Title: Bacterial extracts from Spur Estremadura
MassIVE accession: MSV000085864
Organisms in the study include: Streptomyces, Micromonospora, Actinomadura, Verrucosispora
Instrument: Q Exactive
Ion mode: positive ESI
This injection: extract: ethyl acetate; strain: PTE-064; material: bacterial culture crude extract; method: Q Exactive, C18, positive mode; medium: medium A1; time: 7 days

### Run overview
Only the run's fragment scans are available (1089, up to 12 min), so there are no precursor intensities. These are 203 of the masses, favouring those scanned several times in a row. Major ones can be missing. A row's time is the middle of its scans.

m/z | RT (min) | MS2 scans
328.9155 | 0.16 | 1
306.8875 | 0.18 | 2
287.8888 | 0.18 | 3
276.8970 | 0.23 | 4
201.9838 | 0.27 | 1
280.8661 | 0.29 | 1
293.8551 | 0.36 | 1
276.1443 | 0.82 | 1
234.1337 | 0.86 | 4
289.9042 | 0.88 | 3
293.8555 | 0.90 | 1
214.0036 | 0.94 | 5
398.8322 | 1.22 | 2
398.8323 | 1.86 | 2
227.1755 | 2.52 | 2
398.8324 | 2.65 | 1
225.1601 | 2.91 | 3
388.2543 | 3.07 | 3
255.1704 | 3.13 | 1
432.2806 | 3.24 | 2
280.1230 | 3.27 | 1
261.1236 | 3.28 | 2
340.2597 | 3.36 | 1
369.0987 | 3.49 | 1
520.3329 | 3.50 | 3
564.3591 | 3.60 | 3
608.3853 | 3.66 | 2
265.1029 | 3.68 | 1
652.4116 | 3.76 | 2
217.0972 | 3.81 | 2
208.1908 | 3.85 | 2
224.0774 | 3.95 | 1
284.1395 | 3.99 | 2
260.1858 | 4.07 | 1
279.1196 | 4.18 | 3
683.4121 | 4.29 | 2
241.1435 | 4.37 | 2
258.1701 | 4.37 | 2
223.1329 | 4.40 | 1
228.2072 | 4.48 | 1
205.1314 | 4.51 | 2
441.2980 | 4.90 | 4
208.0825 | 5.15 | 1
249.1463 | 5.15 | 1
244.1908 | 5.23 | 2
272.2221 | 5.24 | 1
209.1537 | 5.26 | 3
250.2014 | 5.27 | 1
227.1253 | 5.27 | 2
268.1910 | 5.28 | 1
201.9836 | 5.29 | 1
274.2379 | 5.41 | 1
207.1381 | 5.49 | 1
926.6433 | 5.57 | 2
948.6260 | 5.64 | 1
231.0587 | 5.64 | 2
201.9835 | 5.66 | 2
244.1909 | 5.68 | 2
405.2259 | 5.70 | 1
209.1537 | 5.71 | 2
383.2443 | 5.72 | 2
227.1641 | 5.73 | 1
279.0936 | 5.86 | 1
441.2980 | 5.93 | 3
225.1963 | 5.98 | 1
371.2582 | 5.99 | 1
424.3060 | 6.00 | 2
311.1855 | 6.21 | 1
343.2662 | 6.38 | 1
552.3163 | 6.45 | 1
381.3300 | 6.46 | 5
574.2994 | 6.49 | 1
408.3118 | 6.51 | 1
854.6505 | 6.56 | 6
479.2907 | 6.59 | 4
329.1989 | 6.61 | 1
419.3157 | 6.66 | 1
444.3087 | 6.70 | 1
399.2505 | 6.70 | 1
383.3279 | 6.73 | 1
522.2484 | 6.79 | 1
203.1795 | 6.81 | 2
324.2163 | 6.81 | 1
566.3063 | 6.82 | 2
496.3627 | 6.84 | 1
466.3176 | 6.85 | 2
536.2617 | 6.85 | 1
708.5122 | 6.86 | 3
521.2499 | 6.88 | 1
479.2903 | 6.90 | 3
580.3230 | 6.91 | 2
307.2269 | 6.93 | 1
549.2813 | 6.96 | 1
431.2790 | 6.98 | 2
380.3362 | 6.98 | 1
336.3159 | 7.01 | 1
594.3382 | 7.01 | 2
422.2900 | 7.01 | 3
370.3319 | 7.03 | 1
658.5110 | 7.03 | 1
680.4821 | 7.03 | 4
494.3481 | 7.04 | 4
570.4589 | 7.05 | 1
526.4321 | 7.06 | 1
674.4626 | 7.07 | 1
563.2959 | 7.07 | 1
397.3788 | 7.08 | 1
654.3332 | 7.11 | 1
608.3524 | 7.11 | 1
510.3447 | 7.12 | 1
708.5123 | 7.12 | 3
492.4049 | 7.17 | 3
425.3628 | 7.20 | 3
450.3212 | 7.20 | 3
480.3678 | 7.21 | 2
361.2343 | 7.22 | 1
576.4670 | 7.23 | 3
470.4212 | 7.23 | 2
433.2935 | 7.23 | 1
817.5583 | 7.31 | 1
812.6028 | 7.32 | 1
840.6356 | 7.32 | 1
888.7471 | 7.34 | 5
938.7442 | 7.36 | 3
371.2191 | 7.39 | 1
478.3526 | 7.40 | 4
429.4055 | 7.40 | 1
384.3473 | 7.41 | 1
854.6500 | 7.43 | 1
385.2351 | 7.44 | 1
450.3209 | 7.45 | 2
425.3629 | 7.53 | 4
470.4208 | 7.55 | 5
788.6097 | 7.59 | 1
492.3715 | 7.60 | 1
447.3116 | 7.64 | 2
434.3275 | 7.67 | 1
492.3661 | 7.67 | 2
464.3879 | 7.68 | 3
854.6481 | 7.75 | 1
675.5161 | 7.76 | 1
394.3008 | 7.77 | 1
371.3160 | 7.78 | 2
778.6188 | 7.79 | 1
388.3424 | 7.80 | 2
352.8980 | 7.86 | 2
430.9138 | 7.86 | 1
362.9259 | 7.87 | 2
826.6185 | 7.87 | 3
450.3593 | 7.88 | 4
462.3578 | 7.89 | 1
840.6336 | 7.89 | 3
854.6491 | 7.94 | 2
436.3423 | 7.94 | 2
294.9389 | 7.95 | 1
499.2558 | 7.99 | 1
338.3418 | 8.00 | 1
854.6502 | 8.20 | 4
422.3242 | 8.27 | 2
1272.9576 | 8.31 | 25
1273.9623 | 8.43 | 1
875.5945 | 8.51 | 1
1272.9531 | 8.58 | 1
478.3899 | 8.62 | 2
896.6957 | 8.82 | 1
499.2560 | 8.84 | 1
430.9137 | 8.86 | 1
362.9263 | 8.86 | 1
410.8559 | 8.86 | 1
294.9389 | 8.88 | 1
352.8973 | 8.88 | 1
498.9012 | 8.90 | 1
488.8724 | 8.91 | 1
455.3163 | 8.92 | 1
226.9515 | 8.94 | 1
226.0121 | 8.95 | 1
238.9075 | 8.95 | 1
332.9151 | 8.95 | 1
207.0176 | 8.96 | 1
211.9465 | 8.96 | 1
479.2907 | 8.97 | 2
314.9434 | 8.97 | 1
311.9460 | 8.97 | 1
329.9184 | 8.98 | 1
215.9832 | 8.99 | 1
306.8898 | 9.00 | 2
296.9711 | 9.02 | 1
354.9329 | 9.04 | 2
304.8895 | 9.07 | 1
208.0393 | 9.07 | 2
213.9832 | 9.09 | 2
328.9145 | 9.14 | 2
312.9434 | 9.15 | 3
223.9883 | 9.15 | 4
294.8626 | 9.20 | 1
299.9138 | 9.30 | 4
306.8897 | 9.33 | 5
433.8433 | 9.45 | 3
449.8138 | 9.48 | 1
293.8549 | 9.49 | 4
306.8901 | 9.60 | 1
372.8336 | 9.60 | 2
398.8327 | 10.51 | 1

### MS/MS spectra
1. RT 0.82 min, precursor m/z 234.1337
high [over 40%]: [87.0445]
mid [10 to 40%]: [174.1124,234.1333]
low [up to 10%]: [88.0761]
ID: Tentatively 2-[2-acetyloxyethyl(2-hydroxyethyl)amino]ethyl acetate, CC(=O)OCCN(CCO)CCOC(C)=O (C10H19NO5, [M+H]+). (p = 0.64). Likely class: Carboxylic acids and derivatives.
Ranked candidates for C10H19NO5 [M+H]+: 2-[2-acetyloxyethyl(2-hydroxyethyl)amino]ethyl acetate, CC(=O)OCCN(CCO)CCOC(C)=O: 0.64; other: 0.36
Peak formulas, by exact mass: m/z 87.0445 C4H7O2+; m/z 174.1124 C8H16NO3+ (C2H4O2 lost); m/z 234.1333 C10H20NO5+ (precursor)

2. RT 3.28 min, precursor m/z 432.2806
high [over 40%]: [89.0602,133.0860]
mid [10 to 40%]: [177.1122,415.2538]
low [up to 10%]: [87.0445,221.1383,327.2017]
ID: Likely Nonaethylene glycol, OCCOCCOCCOCCOCCOCCOCCOCCOCCO (C18H38O10, [M+NH4]+). (p = 0.88). Likely class: Organooxygen compounds.
Ranked candidates for C18H38O10 [M+NH4]+: Nonaethylene glycol, OCCOCCOCCOCCOCCOCCOCCOCCOCCO: 0.88; other: 0.12
Peak formulas, by exact mass: m/z 87.0445 C4H7O2+; m/z 89.0602 C4H9O2+ from *CCOCCO; m/z 133.0860 C6H13O3+ from *CCOCCOCCO; m/z 177.1122 C8H17O4+ from *CCOCCOCCOCCO; m/z 415.2538 C18H39O10+ (NH3 lost)

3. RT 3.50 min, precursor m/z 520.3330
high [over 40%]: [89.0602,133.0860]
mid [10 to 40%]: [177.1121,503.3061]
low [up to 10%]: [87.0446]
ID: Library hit: undecaethylene glycol; C22H46O12; [M+NH4]+; OCCOCCOCCOCCOCCOCCOCCOCCOCCOCCOCCO. Stereochemistry is not determined. Class: Organooxygen compounds.
Peak formulas, by exact mass: m/z 87.0446 C4H7O2+; m/z 89.0602 C4H9O2+ from *CCOCCO; m/z 133.0860 C6H13O3+ from *CCOCCOCCO; m/z 177.1121 C8H17O4+ from *CCOCCOCCOCCO; m/z 503.3061 C22H47O12+ (NH3 lost)

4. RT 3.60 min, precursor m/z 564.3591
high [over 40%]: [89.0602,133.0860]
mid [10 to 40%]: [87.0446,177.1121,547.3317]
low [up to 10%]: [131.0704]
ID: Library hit: dodecaethylene glycol; C24H50O13; [M+NH4]+; OCCOCCOCCOCCOCCOCCOCCOCCOCCOCCOCCOCCO. Regioisomers cannot be ruled out by MS2.
Peak formulas, by exact mass: m/z 87.0446 C4H7O2+; m/z 89.0602 C4H9O2+ from *CCOCCO; m/z 131.0704 C6H11O3+; m/z 133.0860 C6H13O3+ from *CCOCCOCCO; m/z 177.1121 C8H17O4+ from *CCOCCOCCOCCO; m/z 547.3317 C24H51O13+ (NH3 lost)

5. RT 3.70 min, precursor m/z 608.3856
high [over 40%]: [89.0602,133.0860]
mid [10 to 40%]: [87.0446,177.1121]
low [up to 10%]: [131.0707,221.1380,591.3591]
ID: [M+NH4]+ of C26H54O14. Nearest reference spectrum HO-PEG13-OH, OCCOCCOCCOCCOCCOCCOCCOCCOCCOCCOCCOCCOCCO; the fit is partial, so an isomer is as likely.
Peak formulas, by exact mass: m/z 87.0446 C4H7O2+; m/z 89.0602 C4H9O2+; m/z 133.0860 C6H13O3+; m/z 177.1121 C8H17O4+; m/z 221.1380 C10H21O5+

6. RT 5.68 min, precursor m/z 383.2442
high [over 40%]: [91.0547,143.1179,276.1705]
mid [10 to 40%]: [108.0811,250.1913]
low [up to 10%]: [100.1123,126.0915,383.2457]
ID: Likely 1-benzyl-3-[6-(benzylcarbamoylamino)hexyl]urea, O=C(NCCCCCCNC(=O)NCc1ccccc1)NCc1ccccc1 (C22H30N4O2, [M+H]+). (p = 0.74). Likely class: Benzene and substituted derivatives.
Ranked candidates for C22H30N4O2 [M+H]+: 1-benzyl-3-[6-(benzylcarbamoylamino)hexyl]urea, O=C(NCCCCCCNC(=O)NCc1ccccc1)NCc1ccccc1: 0.74; other: 0.26
Peak formulas, by exact mass: m/z 91.0547 C7H7+ benzyl/tropylium; m/z 100.1123 C6H14N+; m/z 108.0811 C7H10N+ from *NCc1ccccc1; m/z 126.0915 C7H12NO+; m/z 143.1179 C7H15N2O+; m/z 250.1913 C14H24N3O+ from *NCCCCCCNC(=O)NCc1ccccc1; m/z 276.1705 C15H22N3O2+ from *C(=O)NCCCCCCNC(=O)NCc1ccccc1; m/z 383.2457 C22H31N4O2+ (precursor)

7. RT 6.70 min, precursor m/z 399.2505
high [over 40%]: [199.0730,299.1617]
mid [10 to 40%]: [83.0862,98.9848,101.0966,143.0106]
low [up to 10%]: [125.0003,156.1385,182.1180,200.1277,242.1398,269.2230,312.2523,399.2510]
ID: Likely Tri(butoxyethyl)phosphate, CCCCOCCOP(=O)(OCCOCCCC)OCCOCCCC (C18H39O7P, [M+H]+). (p = 0.88). Likely class: Organic phosphoric acids and derivatives.
Ranked candidates for C18H39O7P [M+H]+: Tri(butoxyethyl)phosphate, CCCCOCCOP(=O)(OCCOCCCC)OCCOCCCC: 0.88; other: 0.12
Peak formulas, by exact mass: m/z 83.0862 C6H11+; m/z 98.9848 H4O4P+; m/z 101.0966 C6H13O+ from *CCOCCCC; m/z 125.0003 C2H6O4P+; m/z 143.0106 C2H8O5P+; m/z 199.0730 C6H16O5P+; m/z 299.1617 C12H28O6P+ from *OP(=O)(OCCOCCCC)OCCOCCCC; m/z 399.2510 C18H40O7P+ (precursor)

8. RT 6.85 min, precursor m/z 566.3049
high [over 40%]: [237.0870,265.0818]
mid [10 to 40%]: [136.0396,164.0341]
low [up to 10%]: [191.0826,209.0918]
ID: Likely Antimycin A, CCCCCCC1C(=O)OC(C)C(NC(=O)c2cccc(NC=O)c2O)C(=O)OC(C)C1OC(=O)CC(C)C (C28H40N2O9, [M+NH4]+). (p = 0.73).
Ranked candidates for C28H40N2O9 [M+NH4]+: Antimycin A, CCCCCCC1C(=O)OC(C)C(NC(=O)c2cccc(NC=O)c2O)C(=O)OC(C)C1OC(=O)CC(C)C: 0.73; Antimycin A1a, CCCCCCC1C(=O)OC(C)C(NC(=O)c2cccc(NC=O)c2O)C(=O)OC(C)C1OC(=O)C(C)CC: 0.07; other: 0.20
Peak formulas, by exact mass: m/z 136.0396 C7H6NO2+ from *c1cccc(NC=O)c1O; m/z 164.0341 C8H6NO3+ from *C(=O)c1cccc(NC=O)c1O; m/z 191.0826 C10H11N2O2+; m/z 209.0918 C10H13N2O3+; m/z 237.0870 C11H13N2O4+; m/z 265.0818 C12H13N2O5+

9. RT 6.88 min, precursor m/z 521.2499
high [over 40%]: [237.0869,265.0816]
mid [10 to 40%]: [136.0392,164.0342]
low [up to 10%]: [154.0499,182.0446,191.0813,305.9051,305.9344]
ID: Antimycin A3, C26H36N2O9, [M+H]+, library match (level 2). SMILES CCCCC1C(=O)OC(C)C(NC(=O)c2cccc(NC=O)c2O)C(=O)OC(C)C1OC(=O)CC(C)C. Compound class: Benzenoids / Benzene and substituted derivatives.
Peak formulas, by exact mass: m/z 136.0392 C7H6NO2+ from *c1cccc(NC=O)c1O; m/z 154.0499 C7H8NO3+; m/z 164.0342 C8H6NO3+ from *C(=O)c1cccc(NC=O)c1O; m/z 182.0446 C8H8NO4+; m/z 191.0813 C10H11N2O2+; m/z 237.0869 C11H13N2O4+; m/z 265.0816 C12H13N2O5+

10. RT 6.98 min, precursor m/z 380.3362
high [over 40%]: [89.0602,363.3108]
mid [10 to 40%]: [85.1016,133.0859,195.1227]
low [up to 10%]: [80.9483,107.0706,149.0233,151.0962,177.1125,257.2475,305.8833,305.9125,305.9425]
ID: [M+NH4]+ of C20H42O5; probably 3,6,9,12-Tetraoxatetracosan-1-ol, CCCCCCCCCCCCOCCOCCOCCOCCO or a near isomer. (p = 0.72). Likely class: Organooxygen compounds.
Peak formulas, by exact mass: m/z 85.1016 C6H13+; m/z 107.0706 C4H11O3+; m/z 151.0962 C6H15O4+; m/z 195.1227 C8H19O5+; m/z 363.3108 C20H43O5+ (NH3 lost)

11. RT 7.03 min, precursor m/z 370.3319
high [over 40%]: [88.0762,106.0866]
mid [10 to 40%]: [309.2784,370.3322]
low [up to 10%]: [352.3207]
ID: Probably FA 18:1 amide of diethanolamine, C22H43NO3, as [M+H]+. (p = 0.77).
Peak formulas, by exact mass: m/z 88.0762 C4H10NO+; m/z 106.0866 C4H12NO2+; m/z 309.2784 C20H37O2+ (C2H7NO lost); m/z 370.3322 C22H44NO3+ (precursor)

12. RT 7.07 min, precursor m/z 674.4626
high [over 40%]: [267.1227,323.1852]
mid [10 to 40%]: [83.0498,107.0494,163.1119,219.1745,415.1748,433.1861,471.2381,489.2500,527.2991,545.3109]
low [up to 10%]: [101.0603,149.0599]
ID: Likely CC(C)(C)c1cc(CCC(=O)OCC(CO)(CO)COC(=O)CCc2cc(C(C)(C)C)c(O)c(C(C)(C)C)c2)cc(C(C)(C)C)c1O (C39H60O8, [M+NH4]+). (p = 0.77). Likely class: Benzene and substituted derivatives.
Ranked candidates for C39H60O8 [M+NH4]+: CC(C)(C)c1cc(CCC(=O)OCC(CO)(CO)COC(=O)CCc2cc(C(C)(C)C)c(O)c(C(C)(C)C)c2)cc(C(C)(C)C)c1O: 0.77; other: 0.23
Peak formulas, by exact mass: m/z 83.0498 C5H7O+; m/z 101.0603 C5H9O2+; m/z 107.0494 C7H7O+ hydroxybenzyl; m/z 149.0599 C9H9O2+; m/z 163.1119 C11H15O+; m/z 219.1745 C15H23O+ from *Cc1cc(C(C)(C)C)c(O)c(C(C)(C)C)c1; m/z 267.1227 C14H19O5+; m/z 323.1852 C18H27O5+; m/z 433.1861 C23H29O8+; m/z 489.2500 C27H37O8+; m/z 545.3109 C31H45O8+

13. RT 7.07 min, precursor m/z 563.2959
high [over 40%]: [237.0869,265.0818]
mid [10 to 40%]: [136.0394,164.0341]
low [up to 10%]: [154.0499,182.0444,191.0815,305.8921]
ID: [M+H]+ of C29H42N2O9; a weak lead is CCCCCCCC1C(=O)OC(C)C(NC(=O)c2cccc(NC=O)c2O)C(=O)OC(C)C1OC(=O)CC(C)C or something close to it. (p = 0.53). Likely class: Benzene and substituted derivatives.
Ranked candidates for C29H42N2O9 [M+H]+: CCCCCCCC1C(=O)OC(C)C(NC(=O)c2cccc(NC=O)c2O)C(=O)OC(C)C1OC(=O)CC(C)C: 0.19; other: 0.81
Peak formulas, by exact mass: m/z 136.0394 C7H6NO2+; m/z 164.0341 C8H6NO3+; m/z 182.0444 C8H8NO4+; m/z 191.0815 C10H11N2O2+; m/z 237.0869 C11H13N2O4+; m/z 265.0818 C12H13N2O5+

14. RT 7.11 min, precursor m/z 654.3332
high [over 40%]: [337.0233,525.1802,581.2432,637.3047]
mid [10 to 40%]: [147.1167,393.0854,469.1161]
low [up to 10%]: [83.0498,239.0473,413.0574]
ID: Tentatively CC(C)(C)c1ccc(OP2(=O)OCC3(CO2)COP(=O)(Oc2ccc(C(C)(C)C)cc2C(C)(C)C)OC3)c(C(C)(C)C)c1 (C33H50O8P2, [M+NH4]+). (p = 0.66). Likely class: Organic phosphoric acids and derivatives.
Ranked candidates for C33H50O8P2 [M+NH4]+: CC(C)(C)c1ccc(OP2(=O)OCC3(CO2)COP(=O)(Oc2ccc(C(C)(C)C)cc2C(C)(C)C)OC3)c(C(C)(C)C)c1: 0.66; other: 0.34
Peak formulas, by exact mass: m/z 83.0498 C5H7O+; m/z 147.1167 C11H15+; m/z 239.0473 C11H12O4P+; m/z 337.0233 C11H15O8P2+; m/z 525.1802 C25H35O8P2+; m/z 581.2432 C29H43O8P2+ (C4H11N lost); m/z 637.3047 C33H51O8P2+ (NH3 lost)

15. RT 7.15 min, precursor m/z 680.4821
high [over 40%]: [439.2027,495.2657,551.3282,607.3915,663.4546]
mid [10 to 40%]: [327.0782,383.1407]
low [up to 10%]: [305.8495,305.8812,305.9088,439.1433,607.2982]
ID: Likely Tris(2,4-di-tert-butylphenyl)phosphate, CC(C)(C)c1ccc(OP(=O)(Oc2ccc(C(C)(C)C)cc2C(C)(C)C)Oc2ccc(C(C)(C)C)cc2C(C)(C)C)c(C(C)(C)C)c1 (C42H63O4P, [M+NH4]+). (p = 0.75). Likely class: Organic phosphoric acids and derivatives.
Ranked candidates for C42H63O4P [M+NH4]+: Tris(2,4-di-tert-butylphenyl)phosphate, CC(C)(C)c1ccc(OP(=O)(Oc2ccc(C(C)(C)C)cc2C(C)(C)C)Oc2ccc(C(C)(C)C)cc2C(C)(C)C)c(C(C)(C)C)c1: 0.75; other: 0.25
Peak formulas, by exact mass: m/z 327.0782 C18H16O4P+; m/z 383.1407 C22H24O4P+; m/z 439.2027 C26H32O4P+; m/z 495.2657 C30H40O4P+; m/z 551.3282 C34H48O4P+; m/z 607.3915 C38H56O4P+ (C4H11N lost); m/z 663.4546 C42H64O4P+ (NH3 lost)

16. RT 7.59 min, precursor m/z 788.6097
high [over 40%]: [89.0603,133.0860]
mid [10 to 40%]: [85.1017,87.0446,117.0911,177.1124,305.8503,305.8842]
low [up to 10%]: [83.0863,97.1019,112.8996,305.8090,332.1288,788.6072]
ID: [M+NH4]+ of C40H82O13; a weak lead is CCCCCCCCCCCCCCCCOCCOCCOCCOCCOCCOCCOCCOCCOCCOCCOCCOCCO or something close to it. (p = 0.51).
Ranked candidates for C40H82O13 [M+NH4]+: CCCCCCCCCCCCCCCCOCCOCCOCCOCCOCCOCCOCCOCCOCCOCCOCCOCCO: 0.38; CCCCCCCCC(CCCCCC)COCCOCCOCCOCCOCCOCCOCCOCCOCCOCCOCCOCCO: 0.05; CCCCCCCCCCCCC(CC)COCCOCCOCCOCCOCCOCCOCCOCCOCCOCCOCCOCCO: 0.04; other: 0.53
Peak formulas, by exact mass: m/z 83.0863 C6H11+; m/z 85.1017 C6H13+; m/z 87.0446 C4H7O2+; m/z 89.0603 C4H9O2+; m/z 97.1019 C7H13+; m/z 117.0911 C6H13O2+; m/z 133.0860 C6H13O3+; m/z 177.1124 C8H17O4+; m/z 788.6072 C40H86NO13+ (precursor)

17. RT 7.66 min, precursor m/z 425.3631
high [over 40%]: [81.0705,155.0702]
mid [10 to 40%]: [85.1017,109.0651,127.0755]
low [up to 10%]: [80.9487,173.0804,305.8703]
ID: Likely DINCH, CC(C)CCCCCCOC(=O)C1CCCCC1C(=O)OCCCCCCC(C)C (C26H48O4, [M+H]+). (p = 0.82). Likely class: Fatty Acyls.
Ranked candidates for C26H48O4 [M+H]+: DINCH, CC(C)CCCCCCOC(=O)C1CCCCC1C(=O)OCCCCCCC(C)C: 0.82; dinonyl cyclohexane-1,2-dicarboxylate, CCCCCCCCCOC(=O)C1CCCCC1C(=O)OCCCCCCCCC: 0.04; other: 0.14
Peak formulas, by exact mass: m/z 81.0705 C6H9+; m/z 85.1017 C6H13+ from *CCCC(C)C; m/z 109.0651 C7H9O+; m/z 127.0755 C7H11O2+; m/z 155.0702 C8H11O3+; m/z 173.0804 C8H13O4+

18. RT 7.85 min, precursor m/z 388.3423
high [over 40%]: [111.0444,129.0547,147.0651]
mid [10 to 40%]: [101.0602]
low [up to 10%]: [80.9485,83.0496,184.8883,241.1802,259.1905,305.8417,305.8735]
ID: Di(2-ethylhexyl) adipate, CCCCC(CC)COC(=O)CCCCC(=O)OCC(CC)CCCC; C22H42O4, [M+NH4]+. No standard was run. (p = 0.90). Likely class: Fatty Acyls.
Ranked candidates for C22H42O4 [M+NH4]+: Di(2-ethylhexyl) adipate, CCCCC(CC)COC(=O)CCCCC(=O)OCC(CC)CCCC: 0.90; other: 0.10
Peak formulas, by exact mass: m/z 101.0602 C5H9O2+; m/z 111.0444 C6H7O2+; m/z 129.0547 C6H9O3+; m/z 147.0651 C6H11O4+; m/z 259.1905 C14H27O4+ from *OC(=O)CCCCC(=O)OCC(CC)CCCC

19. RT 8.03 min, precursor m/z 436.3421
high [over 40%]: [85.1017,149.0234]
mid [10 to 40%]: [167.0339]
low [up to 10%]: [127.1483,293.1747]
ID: [M+NH4]+ of C26H42O4; probably Diisononyl phthalate, CC(C)CCCCCCOC(=O)c1ccccc1C(=O)OCCCCCCC(C)C or a near isomer. (p = 0.75). Likely class: Benzene and substituted derivatives.
Peak formulas, by exact mass: m/z 85.1017 C6H13+; m/z 127.1483 C9H19+; m/z 149.0234 C8H5O3+; m/z 167.0339 C8H7O4+; m/z 293.1747 C17H25O4+

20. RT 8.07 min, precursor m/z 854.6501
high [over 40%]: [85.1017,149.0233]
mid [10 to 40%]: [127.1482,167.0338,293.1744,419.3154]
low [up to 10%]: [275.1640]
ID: [2M+NH4]+ of C26H42O4; a weak lead is Diisononyl phthalate, CC(C)CCCCCCOC(=O)c1ccccc1C(=O)OCCCCCCC(C)C or something close to it. (p = 0.69). Likely class: Benzene and substituted derivatives. This ion alone may not settle the call.
Peak formulas, by exact mass: m/z 85.1017 C6H13+; m/z 127.1482 C9H19+; m/z 149.0233 C8H5O3+; m/z 167.0338 C8H7O4+; m/z 275.1640 C17H23O3+; m/z 293.1744 C17H25O4+; m/z 419.3154 C26H43O4+

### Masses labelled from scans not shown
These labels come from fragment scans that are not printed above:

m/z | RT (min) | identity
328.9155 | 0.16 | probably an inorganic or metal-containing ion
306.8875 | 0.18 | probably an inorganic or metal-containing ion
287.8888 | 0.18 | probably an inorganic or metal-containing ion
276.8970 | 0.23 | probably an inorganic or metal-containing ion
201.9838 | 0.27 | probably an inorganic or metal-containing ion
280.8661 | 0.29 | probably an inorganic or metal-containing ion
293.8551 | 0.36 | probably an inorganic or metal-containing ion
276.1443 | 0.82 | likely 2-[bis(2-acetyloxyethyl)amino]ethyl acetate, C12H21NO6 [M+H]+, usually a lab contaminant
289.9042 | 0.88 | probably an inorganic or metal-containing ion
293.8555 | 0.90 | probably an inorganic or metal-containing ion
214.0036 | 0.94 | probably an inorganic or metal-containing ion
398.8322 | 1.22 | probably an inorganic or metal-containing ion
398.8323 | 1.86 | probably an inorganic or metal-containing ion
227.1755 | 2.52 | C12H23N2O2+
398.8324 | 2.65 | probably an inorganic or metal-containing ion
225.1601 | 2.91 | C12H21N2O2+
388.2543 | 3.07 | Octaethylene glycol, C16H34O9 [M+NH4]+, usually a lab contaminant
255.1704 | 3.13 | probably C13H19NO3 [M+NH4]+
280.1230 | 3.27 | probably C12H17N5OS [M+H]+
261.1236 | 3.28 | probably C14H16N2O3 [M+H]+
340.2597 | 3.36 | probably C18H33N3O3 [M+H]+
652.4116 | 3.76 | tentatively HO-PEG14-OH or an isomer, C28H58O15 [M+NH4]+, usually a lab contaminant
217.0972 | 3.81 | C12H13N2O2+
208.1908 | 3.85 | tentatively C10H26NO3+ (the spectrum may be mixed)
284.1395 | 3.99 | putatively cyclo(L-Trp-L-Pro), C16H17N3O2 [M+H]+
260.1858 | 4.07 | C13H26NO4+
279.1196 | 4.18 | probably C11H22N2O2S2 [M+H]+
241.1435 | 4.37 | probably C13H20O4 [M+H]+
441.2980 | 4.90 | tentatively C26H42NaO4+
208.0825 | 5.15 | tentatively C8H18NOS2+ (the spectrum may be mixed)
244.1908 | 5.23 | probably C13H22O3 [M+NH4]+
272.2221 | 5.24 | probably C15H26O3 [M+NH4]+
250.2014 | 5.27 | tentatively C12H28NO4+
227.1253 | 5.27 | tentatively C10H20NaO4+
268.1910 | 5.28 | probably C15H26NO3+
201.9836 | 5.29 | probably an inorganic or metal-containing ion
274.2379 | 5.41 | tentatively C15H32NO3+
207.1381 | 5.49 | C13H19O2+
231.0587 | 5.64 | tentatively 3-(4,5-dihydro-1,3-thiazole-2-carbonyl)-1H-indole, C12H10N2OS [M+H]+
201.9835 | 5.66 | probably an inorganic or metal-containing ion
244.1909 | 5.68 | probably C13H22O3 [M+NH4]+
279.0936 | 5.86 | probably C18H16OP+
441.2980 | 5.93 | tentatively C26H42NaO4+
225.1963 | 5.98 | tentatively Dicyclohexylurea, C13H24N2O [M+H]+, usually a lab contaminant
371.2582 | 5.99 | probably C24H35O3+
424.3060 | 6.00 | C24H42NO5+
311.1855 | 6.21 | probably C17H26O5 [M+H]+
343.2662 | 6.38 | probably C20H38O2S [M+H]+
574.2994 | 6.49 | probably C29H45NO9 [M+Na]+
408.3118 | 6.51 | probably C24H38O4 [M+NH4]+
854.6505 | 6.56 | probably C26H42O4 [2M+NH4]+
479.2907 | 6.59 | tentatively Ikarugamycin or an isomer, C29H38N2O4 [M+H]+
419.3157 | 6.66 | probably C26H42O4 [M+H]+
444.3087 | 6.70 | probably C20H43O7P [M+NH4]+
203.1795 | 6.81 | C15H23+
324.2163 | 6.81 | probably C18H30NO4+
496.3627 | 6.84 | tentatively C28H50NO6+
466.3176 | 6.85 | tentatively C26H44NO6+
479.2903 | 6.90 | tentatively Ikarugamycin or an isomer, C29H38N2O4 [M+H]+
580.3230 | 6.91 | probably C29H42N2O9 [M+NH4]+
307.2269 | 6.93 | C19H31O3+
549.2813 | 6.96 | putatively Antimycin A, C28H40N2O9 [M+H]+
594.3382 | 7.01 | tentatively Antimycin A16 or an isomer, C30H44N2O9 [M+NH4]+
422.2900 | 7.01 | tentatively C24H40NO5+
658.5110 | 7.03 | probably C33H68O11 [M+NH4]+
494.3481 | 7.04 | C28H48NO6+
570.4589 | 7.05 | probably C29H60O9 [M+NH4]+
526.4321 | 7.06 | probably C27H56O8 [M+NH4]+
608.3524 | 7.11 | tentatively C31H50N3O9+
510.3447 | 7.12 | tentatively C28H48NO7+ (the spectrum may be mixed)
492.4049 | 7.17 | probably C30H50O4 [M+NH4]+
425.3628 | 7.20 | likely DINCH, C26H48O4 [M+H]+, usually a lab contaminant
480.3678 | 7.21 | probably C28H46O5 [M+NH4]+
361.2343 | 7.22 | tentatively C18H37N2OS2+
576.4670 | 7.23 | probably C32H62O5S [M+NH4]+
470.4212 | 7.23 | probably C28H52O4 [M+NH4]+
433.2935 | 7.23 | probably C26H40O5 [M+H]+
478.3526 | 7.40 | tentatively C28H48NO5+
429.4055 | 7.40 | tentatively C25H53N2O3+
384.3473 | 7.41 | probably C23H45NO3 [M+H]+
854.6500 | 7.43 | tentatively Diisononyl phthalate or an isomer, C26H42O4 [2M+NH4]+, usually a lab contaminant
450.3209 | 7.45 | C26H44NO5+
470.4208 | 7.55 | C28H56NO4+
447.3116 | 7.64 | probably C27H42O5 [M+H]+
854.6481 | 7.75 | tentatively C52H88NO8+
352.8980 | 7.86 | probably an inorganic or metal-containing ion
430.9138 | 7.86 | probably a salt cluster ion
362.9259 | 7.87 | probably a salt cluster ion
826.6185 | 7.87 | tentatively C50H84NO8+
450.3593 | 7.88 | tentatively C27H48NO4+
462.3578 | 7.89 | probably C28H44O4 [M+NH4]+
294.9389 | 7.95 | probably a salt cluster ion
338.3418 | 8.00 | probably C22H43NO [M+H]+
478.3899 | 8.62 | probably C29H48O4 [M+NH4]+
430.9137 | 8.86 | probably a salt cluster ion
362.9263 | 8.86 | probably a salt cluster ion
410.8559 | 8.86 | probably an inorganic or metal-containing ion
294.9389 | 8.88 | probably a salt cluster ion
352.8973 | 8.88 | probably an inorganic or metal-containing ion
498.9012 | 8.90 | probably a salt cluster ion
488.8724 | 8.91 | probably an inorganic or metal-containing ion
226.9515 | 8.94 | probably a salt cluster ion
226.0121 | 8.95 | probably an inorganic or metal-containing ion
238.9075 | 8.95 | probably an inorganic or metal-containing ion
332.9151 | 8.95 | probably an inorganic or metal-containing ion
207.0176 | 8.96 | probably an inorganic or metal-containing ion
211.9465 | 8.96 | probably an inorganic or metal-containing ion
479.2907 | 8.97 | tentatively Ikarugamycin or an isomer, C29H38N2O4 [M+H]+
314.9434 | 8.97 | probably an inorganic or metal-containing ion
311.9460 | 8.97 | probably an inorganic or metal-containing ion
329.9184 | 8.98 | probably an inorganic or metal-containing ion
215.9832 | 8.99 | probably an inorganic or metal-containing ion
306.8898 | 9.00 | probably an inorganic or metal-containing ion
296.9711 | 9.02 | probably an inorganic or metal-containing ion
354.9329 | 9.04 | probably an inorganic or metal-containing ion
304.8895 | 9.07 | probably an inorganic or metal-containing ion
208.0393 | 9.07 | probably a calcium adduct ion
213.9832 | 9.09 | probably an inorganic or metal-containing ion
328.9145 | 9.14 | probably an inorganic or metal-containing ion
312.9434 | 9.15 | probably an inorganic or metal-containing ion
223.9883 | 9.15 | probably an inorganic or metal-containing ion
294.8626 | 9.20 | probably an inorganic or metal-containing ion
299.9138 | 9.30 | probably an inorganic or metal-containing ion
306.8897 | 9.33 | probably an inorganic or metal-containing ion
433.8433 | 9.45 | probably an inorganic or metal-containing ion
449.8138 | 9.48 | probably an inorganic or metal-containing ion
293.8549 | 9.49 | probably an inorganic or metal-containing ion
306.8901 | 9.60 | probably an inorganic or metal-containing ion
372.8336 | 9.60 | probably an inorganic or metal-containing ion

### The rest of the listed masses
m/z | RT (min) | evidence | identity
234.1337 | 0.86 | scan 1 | tentatively 2-[2-acetyloxyethyl(2-hydroxyethyl)amino]ethyl acetate, C10H19NO5 [M+H]+
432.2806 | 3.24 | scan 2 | likely Nonaethylene glycol, C18H38O10 [M+NH4]+, usually a lab contaminant
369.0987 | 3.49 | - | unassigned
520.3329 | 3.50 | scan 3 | putatively undecaethylene glycol, C22H46O12 [M+NH4]+, usually a lab contaminant
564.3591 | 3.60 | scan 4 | putatively dodecaethylene glycol, C24H50O13 [M+NH4]+, usually a lab contaminant
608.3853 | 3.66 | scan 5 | tentatively HO-PEG13-OH or an isomer, C26H54O14 [M+NH4]+, usually a lab contaminant
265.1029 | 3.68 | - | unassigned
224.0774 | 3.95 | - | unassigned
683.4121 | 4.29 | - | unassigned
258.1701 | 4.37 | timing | probably [M+NH4]+ of the molecule that gives 241.1435 (C13H20O4)
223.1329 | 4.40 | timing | probably [M+H-H2O]+ of the molecule that gives 241.1435 (C13H20O4)
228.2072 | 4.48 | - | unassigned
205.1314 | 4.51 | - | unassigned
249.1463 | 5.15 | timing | probably [M+Na]+ of the molecule that gives 244.1908 (C13H22O3)
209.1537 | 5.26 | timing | probably [M+H-H2O]+ of the molecule that gives 244.1908 (C13H22O3)
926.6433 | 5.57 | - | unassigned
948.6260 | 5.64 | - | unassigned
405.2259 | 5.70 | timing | probably [M+Na]+ of the molecule that gives 383.2443 (C22H30N4O2), usually a lab contaminant
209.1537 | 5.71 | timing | probably [M+H-H2O]+ of the molecule that gives 244.1909 (C13H22O3)
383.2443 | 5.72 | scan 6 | likely 1-benzyl-3-[6-(benzylcarbamoylamino)hexyl]urea, C22H30N4O2 [M+H]+, usually a lab contaminant
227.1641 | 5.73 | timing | probably [M+H]+ of the molecule that gives 244.1909 (C13H22O3)
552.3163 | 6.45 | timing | probably [M+H]+ of the molecule that gives 574.2994 (C29H45NO9)
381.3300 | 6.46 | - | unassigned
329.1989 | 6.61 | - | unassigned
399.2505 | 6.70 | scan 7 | likely Tri(butoxyethyl)phosphate, C18H39O7P [M+H]+, usually a lab contaminant
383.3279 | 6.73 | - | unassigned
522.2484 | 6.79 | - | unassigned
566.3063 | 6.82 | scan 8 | likely Antimycin A, C28H40N2O9 [M+NH4]+
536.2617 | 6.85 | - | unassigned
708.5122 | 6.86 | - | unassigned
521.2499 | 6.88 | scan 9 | putatively Antimycin A3, C26H36N2O9 [M+H]+
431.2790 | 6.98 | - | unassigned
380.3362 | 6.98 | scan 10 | likely 3,6,9,12-Tetraoxatetracosan-1-ol or an isomer, C20H42O5 [M+NH4]+, usually a lab contaminant
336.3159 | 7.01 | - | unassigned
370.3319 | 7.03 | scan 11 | likely FA 18:1 amide of diethanolamine, C22H43NO3 [M+H]+, usually a lab contaminant
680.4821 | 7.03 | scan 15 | likely Tris(2,4-di-tert-butylphenyl)phosphate, C42H63O4P [M+NH4]+, usually a lab contaminant
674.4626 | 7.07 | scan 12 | likely CC(C)(C)c1cc(CCC(=O)OCC(CO)(CO)COC(=O)CCc2cc(C(C)(C)C)c(O)c(C(C)(C)C)c2)cc(C(C)(C)C)c1O, C39H60O8 [M+NH4]+, usually a lab contaminant
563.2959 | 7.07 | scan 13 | tentatively CCCCCCCC1C(=O)OC(C)C(NC(=O)c2cccc(NC=O)c2O)C(=O)OC(C)C1OC(=O)CC(C)C or an isomer, C29H42N2O9 [M+H]+
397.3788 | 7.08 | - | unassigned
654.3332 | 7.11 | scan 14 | tentatively CC(C)(C)c1ccc(OP2(=O)OCC3(CO2)COP(=O)(Oc2ccc(C(C)(C)C)cc2C(C)(C)C)OC3)c(C(C)(C)C)c1, C33H50O8P2 [M+NH4]+, usually a lab contaminant
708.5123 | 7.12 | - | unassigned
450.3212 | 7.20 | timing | probably [M+NH4]+ of the molecule that gives 433.2935 (C26H40O5)
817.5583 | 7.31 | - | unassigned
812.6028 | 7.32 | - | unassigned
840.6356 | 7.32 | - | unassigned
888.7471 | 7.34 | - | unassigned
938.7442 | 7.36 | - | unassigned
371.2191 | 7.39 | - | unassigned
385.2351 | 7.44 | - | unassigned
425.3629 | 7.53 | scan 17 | likely DINCH, C26H48O4 [M+H]+, usually a lab contaminant
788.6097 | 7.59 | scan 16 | tentatively CCCCCCCCCCCCCCCCOCCOCCOCCOCCOCCOCCOCCOCCOCCOCCOCCOCCO or an isomer, C40H82O13 [M+NH4]+, usually a lab contaminant
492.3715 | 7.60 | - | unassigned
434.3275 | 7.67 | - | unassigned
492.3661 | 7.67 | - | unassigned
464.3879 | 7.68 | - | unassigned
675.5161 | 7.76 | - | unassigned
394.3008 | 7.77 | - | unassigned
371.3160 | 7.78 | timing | probably [M+H]+ of the molecule that gives 388.3424 (Di(2-ethylhexyl) adipate), usually a lab contaminant
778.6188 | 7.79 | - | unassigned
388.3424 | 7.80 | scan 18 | Di(2-ethylhexyl) adipate, C22H42O4 [M+NH4]+, usually a lab contaminant
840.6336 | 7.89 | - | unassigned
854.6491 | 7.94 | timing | probably [2M+NH4]+ of the molecule that gives 436.3423 (likely Diisononyl phthalate or an isomer), usually a lab contaminant
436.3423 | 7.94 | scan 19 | likely Diisononyl phthalate or an isomer, C26H42O4 [M+NH4]+, usually a lab contaminant
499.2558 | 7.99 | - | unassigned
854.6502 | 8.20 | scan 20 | tentatively Diisononyl phthalate or an isomer, C26H42O4 [2M+NH4]+, usually a lab contaminant
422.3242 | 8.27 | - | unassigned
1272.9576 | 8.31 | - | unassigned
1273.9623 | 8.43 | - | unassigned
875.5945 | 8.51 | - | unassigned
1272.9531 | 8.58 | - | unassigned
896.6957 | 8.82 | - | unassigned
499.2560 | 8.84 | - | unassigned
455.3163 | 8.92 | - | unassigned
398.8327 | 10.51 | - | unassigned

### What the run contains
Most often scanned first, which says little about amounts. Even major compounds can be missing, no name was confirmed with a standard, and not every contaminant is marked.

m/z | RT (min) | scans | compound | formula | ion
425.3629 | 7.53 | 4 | likely DINCH, usually a lab contaminant | C26H48O4 | [M+H]+
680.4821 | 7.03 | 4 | likely Tris(2,4-di-tert-butylphenyl)phosphate, usually a lab contaminant | C42H63O4P | [M+NH4]+
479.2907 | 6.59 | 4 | tentatively Ikarugamycin or an isomer | C29H38N2O4 | [M+H]+
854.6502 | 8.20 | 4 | tentatively Diisononyl phthalate or an isomer, usually a lab contaminant | C26H42O4 | [2M+NH4]+
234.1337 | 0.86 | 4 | tentatively 2-[2-acetyloxyethyl(2-hydroxyethyl)amino]ethyl acetate | C10H19NO5 | [M+H]+
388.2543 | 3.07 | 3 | Octaethylene glycol, usually a lab contaminant | C16H34O9 | [M+NH4]+
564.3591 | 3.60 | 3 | putatively dodecaethylene glycol, usually a lab contaminant | C24H50O13 | [M+NH4]+
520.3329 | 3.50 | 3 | putatively undecaethylene glycol, usually a lab contaminant | C22H46O12 | [M+NH4]+
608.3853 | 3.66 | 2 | tentatively HO-PEG13-OH or an isomer, usually a lab contaminant | C26H54O14 | [M+NH4]+
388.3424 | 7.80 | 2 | Di(2-ethylhexyl) adipate, usually a lab contaminant | C22H42O4 | [M+NH4]+
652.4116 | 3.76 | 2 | tentatively HO-PEG14-OH or an isomer, usually a lab contaminant | C28H58O15 | [M+NH4]+
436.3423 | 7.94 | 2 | likely Diisononyl phthalate or an isomer, usually a lab contaminant | C26H42O4 | [M+NH4]+
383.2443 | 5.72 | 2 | likely 1-benzyl-3-[6-(benzylcarbamoylamino)hexyl]urea, usually a lab contaminant | C22H30N4O2 | [M+H]+
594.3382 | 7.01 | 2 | tentatively Antimycin A16 or an isomer | C30H44N2O9 | [M+NH4]+
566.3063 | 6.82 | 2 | likely Antimycin A | C28H40N2O9 | [M+NH4]+
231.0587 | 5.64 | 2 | tentatively 3-(4,5-dihydro-1,3-thiazole-2-carbonyl)-1H-indole | C12H10N2OS | [M+H]+
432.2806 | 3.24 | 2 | likely Nonaethylene glycol, usually a lab contaminant | C18H38O10 | [M+NH4]+
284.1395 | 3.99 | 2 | putatively cyclo(L-Trp-L-Pro) | C16H17N3O2 | [M+H]+
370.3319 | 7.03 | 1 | likely FA 18:1 amide of diethanolamine, usually a lab contaminant | C22H43NO3 | [M+H]+
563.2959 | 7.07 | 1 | tentatively CCCCCCCC1C(=O)OC(C)C(NC(=O)c2cccc(NC=O)c2O)C(=O)OC(C)C1OC(=O)CC(C)C or an isomer | C29H42N2O9 | [M+H]+
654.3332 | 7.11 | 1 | tentatively CC(C)(C)c1ccc(OP2(=O)OCC3(CO2)COP(=O)(Oc2ccc(C(C)(C)C)cc2C(C)(C)C)OC3)c(C(C)(C)C)c1, usually a lab contaminant | C33H50O8P2 | [M+NH4]+
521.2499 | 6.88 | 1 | putatively Antimycin A3 | C26H36N2O9 | [M+H]+
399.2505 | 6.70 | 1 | likely Tri(butoxyethyl)phosphate, usually a lab contaminant | C18H39O7P | [M+H]+
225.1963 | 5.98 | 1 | tentatively Dicyclohexylurea, usually a lab contaminant | C13H24N2O | [M+H]+
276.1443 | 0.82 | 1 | likely 2-[bis(2-acetyloxyethyl)amino]ethyl acetate, usually a lab contaminant | C12H21NO6 | [M+H]+
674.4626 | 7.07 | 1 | likely CC(C)(C)c1cc(CCC(=O)OCC(CO)(CO)COC(=O)CCc2cc(C(C)(C)C)c(O)c(C(C)(C)C)c2)cc(C(C)(C)C)c1O, usually a lab contaminant | C39H60O8 | [M+NH4]+
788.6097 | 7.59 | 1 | tentatively CCCCCCCCCCCCCCCCOCCOCCOCCOCCOCCOCCOCCOCCOCCOCCOCCOCCO or an isomer, usually a lab contaminant | C40H82O13 | [M+NH4]+
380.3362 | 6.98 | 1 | likely 3,6,9,12-Tetraoxatetracosan-1-ol or an isomer, usually a lab contaminant | C20H42O5 | [M+NH4]+